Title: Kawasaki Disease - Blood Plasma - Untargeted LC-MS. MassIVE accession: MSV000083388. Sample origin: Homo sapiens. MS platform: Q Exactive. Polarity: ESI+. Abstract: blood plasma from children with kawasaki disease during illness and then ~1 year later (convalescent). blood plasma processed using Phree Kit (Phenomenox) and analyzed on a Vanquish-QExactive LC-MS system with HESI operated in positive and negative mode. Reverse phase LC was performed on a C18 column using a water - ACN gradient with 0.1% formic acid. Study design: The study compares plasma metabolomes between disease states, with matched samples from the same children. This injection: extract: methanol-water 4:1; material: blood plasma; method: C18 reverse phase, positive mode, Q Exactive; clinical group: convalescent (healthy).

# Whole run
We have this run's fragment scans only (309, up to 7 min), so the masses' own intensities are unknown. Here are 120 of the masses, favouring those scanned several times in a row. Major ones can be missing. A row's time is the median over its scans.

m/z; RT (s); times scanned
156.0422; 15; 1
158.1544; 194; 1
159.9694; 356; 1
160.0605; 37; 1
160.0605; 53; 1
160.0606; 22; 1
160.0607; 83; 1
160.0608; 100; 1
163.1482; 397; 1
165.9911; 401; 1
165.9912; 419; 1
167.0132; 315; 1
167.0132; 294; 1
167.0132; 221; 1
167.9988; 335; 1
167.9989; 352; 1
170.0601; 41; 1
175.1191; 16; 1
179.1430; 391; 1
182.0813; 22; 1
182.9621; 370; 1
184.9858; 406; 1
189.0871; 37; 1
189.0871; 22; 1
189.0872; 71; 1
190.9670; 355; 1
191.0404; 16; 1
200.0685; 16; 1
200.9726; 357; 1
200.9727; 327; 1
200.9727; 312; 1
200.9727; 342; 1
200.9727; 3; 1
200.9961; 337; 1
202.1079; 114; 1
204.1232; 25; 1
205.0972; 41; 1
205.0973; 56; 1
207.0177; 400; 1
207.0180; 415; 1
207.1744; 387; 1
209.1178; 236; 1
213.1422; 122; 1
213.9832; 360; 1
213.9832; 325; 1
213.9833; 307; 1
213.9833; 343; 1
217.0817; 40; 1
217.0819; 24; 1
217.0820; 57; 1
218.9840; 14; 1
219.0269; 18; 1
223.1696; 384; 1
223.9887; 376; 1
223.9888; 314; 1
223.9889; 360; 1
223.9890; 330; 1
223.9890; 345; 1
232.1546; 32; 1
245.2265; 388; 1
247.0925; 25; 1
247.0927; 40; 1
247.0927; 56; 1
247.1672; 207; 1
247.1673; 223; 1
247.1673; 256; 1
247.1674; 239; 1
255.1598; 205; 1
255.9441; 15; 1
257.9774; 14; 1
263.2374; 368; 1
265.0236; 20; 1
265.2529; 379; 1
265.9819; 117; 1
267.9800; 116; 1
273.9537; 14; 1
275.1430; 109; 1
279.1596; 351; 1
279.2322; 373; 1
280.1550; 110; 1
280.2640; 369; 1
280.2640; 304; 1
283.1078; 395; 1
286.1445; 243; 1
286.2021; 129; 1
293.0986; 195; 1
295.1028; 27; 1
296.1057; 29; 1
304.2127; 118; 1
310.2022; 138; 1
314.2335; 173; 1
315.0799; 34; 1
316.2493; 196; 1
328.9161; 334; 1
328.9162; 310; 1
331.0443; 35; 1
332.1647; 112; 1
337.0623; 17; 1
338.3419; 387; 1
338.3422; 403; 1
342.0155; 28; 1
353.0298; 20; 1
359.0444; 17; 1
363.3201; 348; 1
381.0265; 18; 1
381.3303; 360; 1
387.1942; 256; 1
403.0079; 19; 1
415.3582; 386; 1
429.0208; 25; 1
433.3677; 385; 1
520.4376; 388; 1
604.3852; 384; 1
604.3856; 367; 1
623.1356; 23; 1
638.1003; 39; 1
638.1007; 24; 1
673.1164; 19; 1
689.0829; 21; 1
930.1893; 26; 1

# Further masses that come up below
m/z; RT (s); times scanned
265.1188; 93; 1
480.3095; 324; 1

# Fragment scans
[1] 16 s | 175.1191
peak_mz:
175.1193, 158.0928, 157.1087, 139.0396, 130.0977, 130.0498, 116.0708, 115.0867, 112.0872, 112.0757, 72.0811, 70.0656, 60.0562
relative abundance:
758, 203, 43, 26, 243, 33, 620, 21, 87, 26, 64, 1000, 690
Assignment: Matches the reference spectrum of Arginine. Formula C6H14N4O2, ion [M+H]+, structure N=C(N)NCCCC(N)C(=O)O.
Fragment ions: 175.1193 C6H15N4O2+ precursor | 158.0928 C6H12N3O2+ (loss of NH3) | 157.1087 C6H13N4O+ (loss of H2O) | 130.0977 C5H12N3O+ (loss of CH3NO) | 116.0708 C5H10NO2+ (*CCCC(N)C(=O)O) | 115.0867 C5H11N2O+ (loss of CH4N2O) | 112.0872 C5H10N3+ (loss of CH5NO2) | 72.0811 C4H10N+ (loss of C2H5N3O2) | 70.0656 C4H8N+ (loss of C2H7N3O2)

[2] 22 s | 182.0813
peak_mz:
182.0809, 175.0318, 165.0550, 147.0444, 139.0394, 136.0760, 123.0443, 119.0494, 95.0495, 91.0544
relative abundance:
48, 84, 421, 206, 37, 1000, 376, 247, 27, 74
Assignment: Tyrosine, C9H11NO3, [M+H]+, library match (level 2). SMILES NC(Cc1ccc(O)cc1)C(=O)O.
Fragment ions: 182.0809 C9H12NO3+ precursor | 165.0550 C9H9O3+ (loss of NH3) | 147.0444 C9H7O2+ (loss of H2O + NH3) | 136.0760 C8H10NO+ (loss of CH2O2) | 123.0443 C7H7O2+ (loss of C2H5NO) | 119.0494 C8H7O+ (loss of CH5NO2) | 95.0495 C6H7O+ (loss of C3H5NO2) | 91.0544 C7H7+ (loss of C2H5NO3)

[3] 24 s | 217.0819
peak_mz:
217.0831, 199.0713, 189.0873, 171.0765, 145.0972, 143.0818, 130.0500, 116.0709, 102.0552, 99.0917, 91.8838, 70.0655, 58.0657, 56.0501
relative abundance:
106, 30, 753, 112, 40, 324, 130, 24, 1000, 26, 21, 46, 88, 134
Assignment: C8H13N2O5+; most likely C8H12N2O5 as [M+H]+. No structure assigned. (p = 0.80).
Fragment ions: 217.0831 C8H13N2O5+ precursor | 189.0873 C7H13N2O4+ (loss of CO) | 171.0765 C7H11N2O3+ (loss of CH2O2) | 145.0972 C6H13N2O2+ (loss of C2O3) | 143.0818 C6H11N2O2+ (loss of C2H2O3) | 130.0500 C5H8NO3+ (loss of C3H5NO2) | 102.0552 C4H8NO2+ (loss of C4H5NO3) | 70.0655 C4H8N+ (loss of C4H5NO5) | 58.0657 C3H8N+ (loss of C5H5NO5) | 56.0501 C3H6N+ (loss of C5H7NO5)
Possible structures (probability): 2-[4-(carboxymethyl)-3-oxopiperazin-1-yl]acetic acid, O=C(O)CN1CCN(CC(=O)O)C(=O)C1 as [M+H]+ 0.29 | Ethylenediaminetriacetic acid, O=C(O)CNCCN(CC(=O)O)CC(=O)O as [M+H-H2O]+ 0.18 | other 0.53

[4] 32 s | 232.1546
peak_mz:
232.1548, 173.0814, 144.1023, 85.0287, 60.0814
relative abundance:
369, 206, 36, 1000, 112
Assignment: Lipid: CAR 4:0 (C11H21NO4, [M+H]+). Branching and the place of the chain on the backbone are not determined.
Fragment ions: 232.1548 C11H22NO4+ precursor | 173.0814 C8H13O4+ (loss of C3H9N) | 85.0287 C4H5O2+ (loss of C7H17NO2) | 60.0814 C3H10N+ (loss of C8H12O4)

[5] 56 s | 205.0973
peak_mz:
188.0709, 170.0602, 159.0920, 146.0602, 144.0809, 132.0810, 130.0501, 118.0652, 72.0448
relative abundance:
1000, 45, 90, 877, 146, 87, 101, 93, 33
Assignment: C11H12N2O2, seen as [M+H]+. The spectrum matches Tryptophan, NC(Cc1c[nH]c2ccccc12)C(=O)O (MSI level 2). Ambiguous: O=C(O)CNCc1c[nH]c2ccccc12 fits too.
Fragment ions: 188.0709 C11H10NO2+ (loss of NH3) | 170.0602 C11H8NO+ (loss of H2O + NH3) | 159.0920 C10H11N2+ (loss of CH2O2) | 146.0602 C9H8NO+ (loss of C2H5NO) | 144.0809 C10H10N+ (loss of CH3NO2) | 132.0810 C9H10N+ (loss of C2H3NO2) | 118.0652 C8H8N+ (loss of C3H5NO2)

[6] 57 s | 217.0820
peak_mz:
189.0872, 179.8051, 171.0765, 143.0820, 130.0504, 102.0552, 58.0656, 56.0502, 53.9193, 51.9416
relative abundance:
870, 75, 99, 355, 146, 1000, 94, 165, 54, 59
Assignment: C8H13N2O5+; most likely C8H12N2O5 as [M+H]+. No structure assigned. (p = 0.79).
Fragment ions: 189.0872 C7H13N2O4+ (loss of CO) | 171.0765 C7H11N2O3+ (loss of CH2O2) | 143.0820 C6H11N2O2+ (loss of C2H2O3) | 130.0504 C5H8NO3+ (loss of C3H5NO2) | 102.0552 C4H8NO2+ (loss of C4H5NO3) | 58.0656 C3H8N+ (loss of C5H5NO5) | 56.0502 C3H6N+ (loss of C5H7NO5)
Possible structures (probability): 2-[4-(carboxymethyl)-3-oxopiperazin-1-yl]acetic acid, O=C(O)CN1CCN(CC(=O)O)C(=O)C1 as [M+H]+ 0.29 | Ethylenediaminetriacetic acid, O=C(O)CNCCN(CC(=O)O)CC(=O)O as [M+H-H2O]+ 0.18 | other 0.53

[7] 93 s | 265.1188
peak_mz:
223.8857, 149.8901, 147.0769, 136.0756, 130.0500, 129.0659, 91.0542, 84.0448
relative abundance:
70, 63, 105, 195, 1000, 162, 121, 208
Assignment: Phenylacetylglutamine, C13H16N2O4, [M+H]+, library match (level 2). SMILES C(O)(Cc1ccccc1)=NC(CCC(=N)O)C(=O)O.
Fragment ions: 147.0769 C5H11N2O3+ (loss of C8H6O) | 136.0756 C8H10NO+ (*N=C(O)Cc1ccccc1) | 130.0500 C5H8NO3+ (*C(CCC(=N)O)C(=O)O) | 129.0659 C5H9N2O2+ (loss of C8H8O2) | 91.0542 C7H7+ benzyl/tropylium | 84.0448 C4H6NO+ (loss of C9H11NO3)

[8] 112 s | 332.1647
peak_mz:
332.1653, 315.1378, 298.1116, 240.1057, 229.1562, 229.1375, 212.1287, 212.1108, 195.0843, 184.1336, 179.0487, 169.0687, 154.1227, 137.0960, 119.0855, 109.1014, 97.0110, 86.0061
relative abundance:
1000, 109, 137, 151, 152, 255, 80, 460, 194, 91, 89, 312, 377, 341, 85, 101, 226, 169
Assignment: Best formula C14H25N3O4S as [M+H]+; not identified further.
Fragment ions: 332.1653 C14H26N3O4S+ precursor | 315.1378 C14H23N2O4S+ (loss of NH3) | 240.1057 C12H18NO2S+ (loss of C2H8N2O2) | 229.1562 C11H21N2O3+ (loss of C3H5NOS) | 229.1375 C11H21N2OS+ (loss of C3H5NO3) | 212.1287 C11H18NO3+ (loss of C3H8N2OS) | 212.1108 C11H18NOS+ (loss of C3H8N2O3) | 195.0843 C11H15OS+ (loss of C3H11N3O3) | 184.1336 C10H18NO2+ (loss of C4H8N2O2S) | 169.0687 C9H13OS+ (loss of C5H13N3O3) | 154.1227 C9H16NO+ (loss of C5H10N2O3S) | 137.0960 C9H13O+ (loss of C5H13N3O3S) | 119.0855 C9H11+ | 109.1014 C8H13+ | 97.0110 C5H5S+ | 86.0061 C3H4NS+

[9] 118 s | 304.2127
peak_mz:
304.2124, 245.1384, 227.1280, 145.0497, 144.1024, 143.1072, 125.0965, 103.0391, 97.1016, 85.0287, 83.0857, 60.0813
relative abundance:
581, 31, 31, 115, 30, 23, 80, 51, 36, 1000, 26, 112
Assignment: CAR 8:0;O, C15H29NO5, [M+H]+; acylcarnitine by its class-specific fragments. The places of the oxygens and of any double bond are not determined.
Fragment ions: 304.2124 C15H30NO5+ precursor | 145.0497 C6H9O4+ (loss of C9H21NO) | 125.0965 C8H13O+ (loss of C7H17NO4) | 103.0391 C4H7O3+ | 85.0287 C4H5O2+ | 60.0813 C3H10N+

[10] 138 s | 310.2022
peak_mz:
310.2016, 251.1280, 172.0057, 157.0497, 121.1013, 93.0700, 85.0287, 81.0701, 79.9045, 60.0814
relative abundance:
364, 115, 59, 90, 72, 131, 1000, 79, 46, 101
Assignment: CAR 10:3, C17H27NO4, [M+H]+; acylcarnitine by its class-specific fragments. The chain is known only by its carbons and double bonds.
Fragment ions: 310.2016 C17H28NO4+ precursor | 251.1280 C14H19O4+ (loss of C3H9N) | 157.0497 C7H9O4+ (loss of C10H19N) | 121.1013 C9H13+ (loss of C8H15NO4) | 93.0700 C7H9+ | 85.0287 C4H5O2+ | 81.0701 C6H9+ | 60.0814 C3H10N+

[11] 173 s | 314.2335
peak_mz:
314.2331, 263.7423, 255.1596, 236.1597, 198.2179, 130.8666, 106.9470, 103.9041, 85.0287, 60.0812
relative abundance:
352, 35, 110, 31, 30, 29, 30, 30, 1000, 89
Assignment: CAR 10:1, C17H31NO4, [M+H]+; acylcarnitine by its class-specific fragments. Double-bond position and branching are not determined.
Fragment ions: 314.2331 C17H32NO4+ precursor | 255.1596 C14H23O4+ (loss of C3H9N) | 85.0287 C4H5O2+ | 60.0812 C3H10N+

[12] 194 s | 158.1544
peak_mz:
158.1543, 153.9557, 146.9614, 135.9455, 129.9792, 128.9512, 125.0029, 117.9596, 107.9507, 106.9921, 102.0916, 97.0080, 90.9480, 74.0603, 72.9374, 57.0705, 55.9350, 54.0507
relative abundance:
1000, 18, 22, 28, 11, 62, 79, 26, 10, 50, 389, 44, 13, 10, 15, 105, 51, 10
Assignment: C9H20NO+; most likely C9H19NO as [M+H]+. No structure assigned. (p = 0.88).
Fragment ions: 158.1543 C9H20NO+ precursor | 102.0916 C5H12NO+ (loss of C4H8) | 57.0705 C4H9+ (loss of C5H11NO)
Possible structures for C9H19NO [M+H]+ (probability): 3-methyl-N-(2-methylpropyl)butanamide, CC(C)CNC(=O)CC(C)C 0.06 | N-(2-methylpropyl)pentanamide, CCCCC(=O)NCC(C)C 0.06 | N,N-dibutylformamide, CCCCN(C=O)CCCC 0.05 | other 0.83

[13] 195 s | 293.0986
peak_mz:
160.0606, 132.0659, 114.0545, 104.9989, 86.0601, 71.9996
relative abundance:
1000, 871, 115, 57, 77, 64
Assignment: [M+H]+ of C10H16N2O8; best candidate, uncertain: EDTA, O=C(O)CN(CCN(CC(=O)O)CC(=O)O)CC(=O)O. (p = 0.63).
Fragment ions: 160.0606 C6H10NO4+ (loss of C4H7NO4) | 132.0659 C5H10NO3+ (loss of C5H7NO5) | 114.0545 C5H8NO2+ (loss of C5H9NO6) | 86.0601 C4H8NO+
Possible structures for C10H16N2O8 [M+H]+ (probability): EDTA, O=C(O)CN(CCN(CC(=O)O)CC(=O)O)CC(=O)O 0.63 | other 0.37

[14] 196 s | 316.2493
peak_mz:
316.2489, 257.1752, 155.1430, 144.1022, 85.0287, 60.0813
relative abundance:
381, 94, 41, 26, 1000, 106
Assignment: CAR 10:0, C17H33NO4, [M+H]+ (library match).
Fragment ions: 316.2489 C17H34NO4+ precursor | 257.1752 C14H25O4+ (loss of C3H9N) | 155.1430 C10H19O+ (loss of C7H15NO3) | 144.1022 C7H14NO2+ (loss of C10H20O2) | 85.0287 C4H5O2+ | 60.0813 C3H10N+

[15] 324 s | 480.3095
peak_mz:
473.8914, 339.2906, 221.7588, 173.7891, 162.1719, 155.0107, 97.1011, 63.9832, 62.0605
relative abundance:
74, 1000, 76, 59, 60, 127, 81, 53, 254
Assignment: Level 3: LPE 18:1 | C23H46NO7P | [M+H]+.
Fragment ions: 339.2906 C21H39O3+ (loss of C2H8NO4P) | 155.0107 C3H8O5P+ | 97.1011 C7H13+ | 62.0605 C2H8NO+

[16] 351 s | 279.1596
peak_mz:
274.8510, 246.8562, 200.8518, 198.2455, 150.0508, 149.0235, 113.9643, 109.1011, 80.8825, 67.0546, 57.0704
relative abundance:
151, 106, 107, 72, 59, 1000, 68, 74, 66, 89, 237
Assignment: [M+H]+ of C16H22O4; a weak lead is Dibutyl phthalate, CCCCOC(=O)c1ccccc1C(=O)OCCCC or something close to it. (p = 0.55). Class: Benzene and substituted derivatives.
Fragment ions: 149.0235 C8H5O3+ (loss of C8H18O) | 109.1011 C8H13+ (loss of C8H10O4) | 67.0546 C5H7+ | 57.0704 C4H9+

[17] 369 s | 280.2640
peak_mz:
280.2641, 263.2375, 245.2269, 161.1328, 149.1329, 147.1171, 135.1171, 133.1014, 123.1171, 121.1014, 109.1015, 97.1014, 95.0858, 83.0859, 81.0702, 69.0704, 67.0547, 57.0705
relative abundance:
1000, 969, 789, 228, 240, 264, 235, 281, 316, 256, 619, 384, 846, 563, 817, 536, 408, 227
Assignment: Tentatively the lipid FA 18:2 amide (C18H33NO, [M+H]+). (p = 0.66).
Fragment ions: 280.2641 C18H34NO+ precursor | 263.2375 C18H31O+ (loss of NH3) | 245.2269 C18H29+ (loss of H2O + NH3) | 149.1329 C11H17+ (loss of C7H17NO) | 147.1171 C11H15+ | 135.1171 C10H15+ (loss of C8H19NO) | 133.1014 C10H13+ | 123.1171 C9H15+ (loss of C9H19NO) | 121.1014 C9H13+ (loss of C9H21NO) | 109.1015 C8H13+ (loss of C10H21NO) | 97.1014 C7H13+ (loss of C11H21NO) | 95.0858 C7H11+ (loss of C11H23NO) | 83.0859 C6H11+ (loss of C12H23NO) | 81.0702 C6H9+ (loss of C12H25NO) | 69.0704 C5H9+ | 67.0547 C5H7+ | 57.0705 C4H9+

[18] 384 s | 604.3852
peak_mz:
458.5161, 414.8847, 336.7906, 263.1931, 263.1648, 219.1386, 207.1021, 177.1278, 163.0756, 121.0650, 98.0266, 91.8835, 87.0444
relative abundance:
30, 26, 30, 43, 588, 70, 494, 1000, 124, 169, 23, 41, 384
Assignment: [M+NH4]+ of C34H50O8, probably Cc1cc(CCC(=O)OCCOCCOCCOC(=O)CCc2cc(C)c(O)c(C(C)(C)C)c2)cc(C(C)(C)C)c1O. (p = 0.84).
Fragment ions: 263.1648 C16H23O3+ (*CCOC(=O)CCc1cc(C)c(O)c(C(C)(C)C)c1) | 219.1386 C14H19O2+ (*C(=O)CCc1cc(C)c(O)c(C(C)(C)C)c1) | 207.1021 C12H15O3+ | 177.1278 C12H17O+ (*Cc1cc(C)c(O)c(C(C)(C)C)c1) | 163.0756 C10H11O2+ | 121.0650 C8H9O+ | 87.0444 C4H7O2+
Possible structures for C34H50O8 [M+NH4]+ (probability): Cc1cc(CCC(=O)OCCOCCOCCOC(=O)CCc2cc(C)c(O)c(C(C)(C)C)c2)cc(C(C)(C)C)c1O 0.84 | other 0.16

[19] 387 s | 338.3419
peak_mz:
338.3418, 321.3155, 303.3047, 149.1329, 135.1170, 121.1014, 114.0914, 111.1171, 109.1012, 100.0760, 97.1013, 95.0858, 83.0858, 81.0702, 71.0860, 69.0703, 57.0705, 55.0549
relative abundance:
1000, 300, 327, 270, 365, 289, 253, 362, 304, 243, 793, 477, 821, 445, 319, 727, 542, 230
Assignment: C22H44NO+; most likely C22H43NO as [M+H]+. No structure assigned. (p = 0.95).
Fragment ions: 338.3418 C22H44NO+ precursor | 321.3155 C22H41O+ (loss of NH3) | 303.3047 C22H39+ (loss of H2O + NH3) | 149.1329 C11H17+ | 135.1170 C10H15+ | 121.1014 C9H13+ | 114.0914 C6H12NO+ | 111.1171 C8H15+ | 109.1012 C8H13+ | 100.0760 C5H10NO+ | 97.1013 C7H13+ | 95.0858 C7H11+ | 83.0858 C6H11+ | 81.0702 C6H9+ | 71.0860 C5H11+ | 69.0703 C5H9+ | 57.0705 C4H9+ | 55.0549 C4H7+

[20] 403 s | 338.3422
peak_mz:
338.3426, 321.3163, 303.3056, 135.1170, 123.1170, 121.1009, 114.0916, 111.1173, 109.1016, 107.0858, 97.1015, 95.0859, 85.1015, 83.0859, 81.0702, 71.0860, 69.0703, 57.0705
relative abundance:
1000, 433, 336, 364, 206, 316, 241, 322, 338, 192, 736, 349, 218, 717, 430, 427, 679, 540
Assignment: Lipid FA 22:1 amide (C22H43NO, [M+H]+), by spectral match. The chain is known only by its carbons and double bonds.
Fragment ions: 338.3426 C22H44NO+ precursor | 321.3163 C22H41O+ (loss of NH3) | 303.3056 C22H39+ (loss of H2O + NH3) | 135.1170 C10H15+ | 123.1170 C9H15+ | 121.1009 C9H13+ | 114.0916 C6H12NO+ | 111.1173 C8H15+ | 109.1016 C8H13+ | 107.0858 C8H11+ | 97.1015 C7H13+ | 95.0859 C7H11+ | 85.1015 C6H13+ | 83.0859 C6H11+ | 81.0702 C6H9+ | 71.0860 C5H11+ | 69.0703 C5H9+ | 57.0705 C4H9+

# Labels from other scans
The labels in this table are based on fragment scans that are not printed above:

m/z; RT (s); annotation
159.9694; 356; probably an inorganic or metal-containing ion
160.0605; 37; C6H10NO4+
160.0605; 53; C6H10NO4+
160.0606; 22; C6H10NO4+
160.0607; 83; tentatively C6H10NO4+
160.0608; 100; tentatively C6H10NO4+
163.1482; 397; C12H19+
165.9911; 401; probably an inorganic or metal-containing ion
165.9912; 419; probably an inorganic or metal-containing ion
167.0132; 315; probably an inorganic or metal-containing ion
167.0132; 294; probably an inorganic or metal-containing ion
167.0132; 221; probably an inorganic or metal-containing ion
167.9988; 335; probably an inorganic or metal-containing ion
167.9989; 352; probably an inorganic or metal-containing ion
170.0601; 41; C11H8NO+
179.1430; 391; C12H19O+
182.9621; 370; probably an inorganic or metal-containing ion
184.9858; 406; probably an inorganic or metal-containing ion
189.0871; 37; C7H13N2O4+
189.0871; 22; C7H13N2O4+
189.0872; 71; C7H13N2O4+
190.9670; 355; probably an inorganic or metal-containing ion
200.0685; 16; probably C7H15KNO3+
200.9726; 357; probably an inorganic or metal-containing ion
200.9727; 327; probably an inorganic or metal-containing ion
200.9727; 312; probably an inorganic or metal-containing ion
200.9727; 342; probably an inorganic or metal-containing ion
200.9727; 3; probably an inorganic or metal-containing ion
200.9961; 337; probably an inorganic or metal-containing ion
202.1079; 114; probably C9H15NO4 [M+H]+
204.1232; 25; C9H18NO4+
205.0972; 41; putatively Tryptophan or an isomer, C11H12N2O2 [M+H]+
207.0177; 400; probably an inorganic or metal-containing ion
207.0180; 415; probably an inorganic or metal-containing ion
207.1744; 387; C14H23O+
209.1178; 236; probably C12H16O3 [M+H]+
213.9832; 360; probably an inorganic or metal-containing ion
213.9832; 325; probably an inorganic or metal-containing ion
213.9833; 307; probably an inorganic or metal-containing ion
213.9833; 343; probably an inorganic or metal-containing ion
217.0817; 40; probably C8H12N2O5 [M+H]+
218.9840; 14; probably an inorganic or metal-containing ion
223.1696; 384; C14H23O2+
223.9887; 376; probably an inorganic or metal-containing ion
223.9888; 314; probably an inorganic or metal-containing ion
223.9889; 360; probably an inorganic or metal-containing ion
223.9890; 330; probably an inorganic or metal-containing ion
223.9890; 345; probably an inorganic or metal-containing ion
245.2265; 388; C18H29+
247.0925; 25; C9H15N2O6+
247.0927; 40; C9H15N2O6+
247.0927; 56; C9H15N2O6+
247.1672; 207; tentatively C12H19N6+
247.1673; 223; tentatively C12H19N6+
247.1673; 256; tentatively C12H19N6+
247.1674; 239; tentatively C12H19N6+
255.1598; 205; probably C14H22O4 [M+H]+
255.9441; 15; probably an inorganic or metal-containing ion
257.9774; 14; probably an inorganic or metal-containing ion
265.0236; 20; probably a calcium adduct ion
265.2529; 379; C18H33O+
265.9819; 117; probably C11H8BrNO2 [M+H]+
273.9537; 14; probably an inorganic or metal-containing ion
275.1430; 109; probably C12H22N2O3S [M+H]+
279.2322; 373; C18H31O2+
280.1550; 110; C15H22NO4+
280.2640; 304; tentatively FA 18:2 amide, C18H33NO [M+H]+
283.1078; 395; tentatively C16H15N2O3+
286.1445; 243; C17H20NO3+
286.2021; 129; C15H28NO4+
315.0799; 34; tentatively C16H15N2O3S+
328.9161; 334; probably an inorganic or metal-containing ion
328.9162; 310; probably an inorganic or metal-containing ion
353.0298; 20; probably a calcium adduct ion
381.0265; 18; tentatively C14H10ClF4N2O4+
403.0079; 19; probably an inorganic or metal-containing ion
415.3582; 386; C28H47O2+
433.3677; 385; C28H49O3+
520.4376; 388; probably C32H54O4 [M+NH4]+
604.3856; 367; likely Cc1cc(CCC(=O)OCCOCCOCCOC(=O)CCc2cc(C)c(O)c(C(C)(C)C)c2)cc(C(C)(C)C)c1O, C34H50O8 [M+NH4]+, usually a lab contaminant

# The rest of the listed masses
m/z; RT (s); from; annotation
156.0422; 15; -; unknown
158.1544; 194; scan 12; probably C9H19NO [M+H]+
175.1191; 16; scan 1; putatively Arginine, C6H14N4O2 [M+H]+
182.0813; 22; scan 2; putatively Tyrosine, C9H11NO3 [M+H]+
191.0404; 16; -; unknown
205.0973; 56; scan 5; putatively Tryptophan or an isomer, C11H12N2O2 [M+H]+
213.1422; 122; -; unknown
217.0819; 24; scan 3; probably C8H12N2O5 [M+H]+
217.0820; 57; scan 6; probably C8H12N2O5 [M+H]+
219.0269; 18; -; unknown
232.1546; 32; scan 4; CAR 4:0, C11H21NO4 [M+H]+
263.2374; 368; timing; probably [M+H-NH3]+ of the molecule that gives 280.2640 (tentatively FA 18:2 amide)
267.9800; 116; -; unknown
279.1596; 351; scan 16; tentatively Dibutyl phthalate or an isomer, C16H22O4 [M+H]+, usually a lab contaminant
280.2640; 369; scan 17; tentatively FA 18:2 amide, C18H33NO [M+H]+
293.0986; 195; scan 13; tentatively EDTA, C10H16N2O8 [M+H]+, usually a lab contaminant
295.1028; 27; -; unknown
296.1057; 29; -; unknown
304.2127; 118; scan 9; CAR 8:0;O, C15H29NO5 [M+H]+
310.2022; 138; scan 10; CAR 10:3, C17H27NO4 [M+H]+
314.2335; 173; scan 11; CAR 10:1, C17H31NO4 [M+H]+
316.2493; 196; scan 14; putatively CAR 10:0, C17H33NO4 [M+H]+
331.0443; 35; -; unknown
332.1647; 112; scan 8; probably C14H25N3O4S [M+H]+
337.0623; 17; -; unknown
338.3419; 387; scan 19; probably C22H43NO [M+H]+
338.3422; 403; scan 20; putatively FA 22:1 amide, C22H43NO [M+H]+, usually a lab contaminant
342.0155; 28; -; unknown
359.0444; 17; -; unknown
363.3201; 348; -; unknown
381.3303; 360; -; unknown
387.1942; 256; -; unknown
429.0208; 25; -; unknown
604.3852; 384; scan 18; likely Cc1cc(CCC(=O)OCCOCCOCCOC(=O)CCc2cc(C)c(O)c(C(C)(C)C)c2)cc(C(C)(C)C)c1O, C34H50O8 [M+NH4]+, usually a lab contaminant
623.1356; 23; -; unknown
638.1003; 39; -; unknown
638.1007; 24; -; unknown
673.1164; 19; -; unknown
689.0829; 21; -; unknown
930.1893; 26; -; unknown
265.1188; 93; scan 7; putatively Phenylacetylglutamine, C13H16N2O4 [M+H]+
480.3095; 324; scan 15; LPE 18:1, C23H46NO7P [M+H]+

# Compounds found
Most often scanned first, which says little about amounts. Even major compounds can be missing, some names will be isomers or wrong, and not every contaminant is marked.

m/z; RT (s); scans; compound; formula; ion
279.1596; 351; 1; tentatively Dibutyl phthalate or an isomer, usually a lab contaminant; C16H22O4; [M+H]+
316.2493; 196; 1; putatively CAR 10:0; C17H33NO4; [M+H]+
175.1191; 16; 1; putatively Arginine; C6H14N4O2; [M+H]+
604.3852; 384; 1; likely Cc1cc(CCC(=O)OCCOCCOCCOC(=O)CCc2cc(C)c(O)c(C(C)(C)C)c2)cc(C(C)(C)C)c1O, usually a lab contaminant; C34H50O8; [M+NH4]+
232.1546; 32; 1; CAR 4:0; C11H21NO4; [M+H]+
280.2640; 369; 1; tentatively FA 18:2 amide; C18H33NO; [M+H]+
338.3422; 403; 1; putatively FA 22:1 amide, usually a lab contaminant; C22H43NO; [M+H]+
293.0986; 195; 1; tentatively EDTA, usually a lab contaminant; C10H16N2O8; [M+H]+
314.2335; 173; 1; CAR 10:1; C17H31NO4; [M+H]+
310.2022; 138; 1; CAR 10:3; C17H27NO4; [M+H]+
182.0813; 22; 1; putatively Tyrosine; C9H11NO3; [M+H]+
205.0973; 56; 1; putatively Tryptophan or an isomer; C11H12N2O2; [M+H]+
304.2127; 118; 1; CAR 8:0;O; C15H29NO5; [M+H]+
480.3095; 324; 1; LPE 18:1; C23H46NO7P; [M+H]+
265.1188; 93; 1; putatively Phenylacetylglutamine; C13H16N2O4; [M+H]+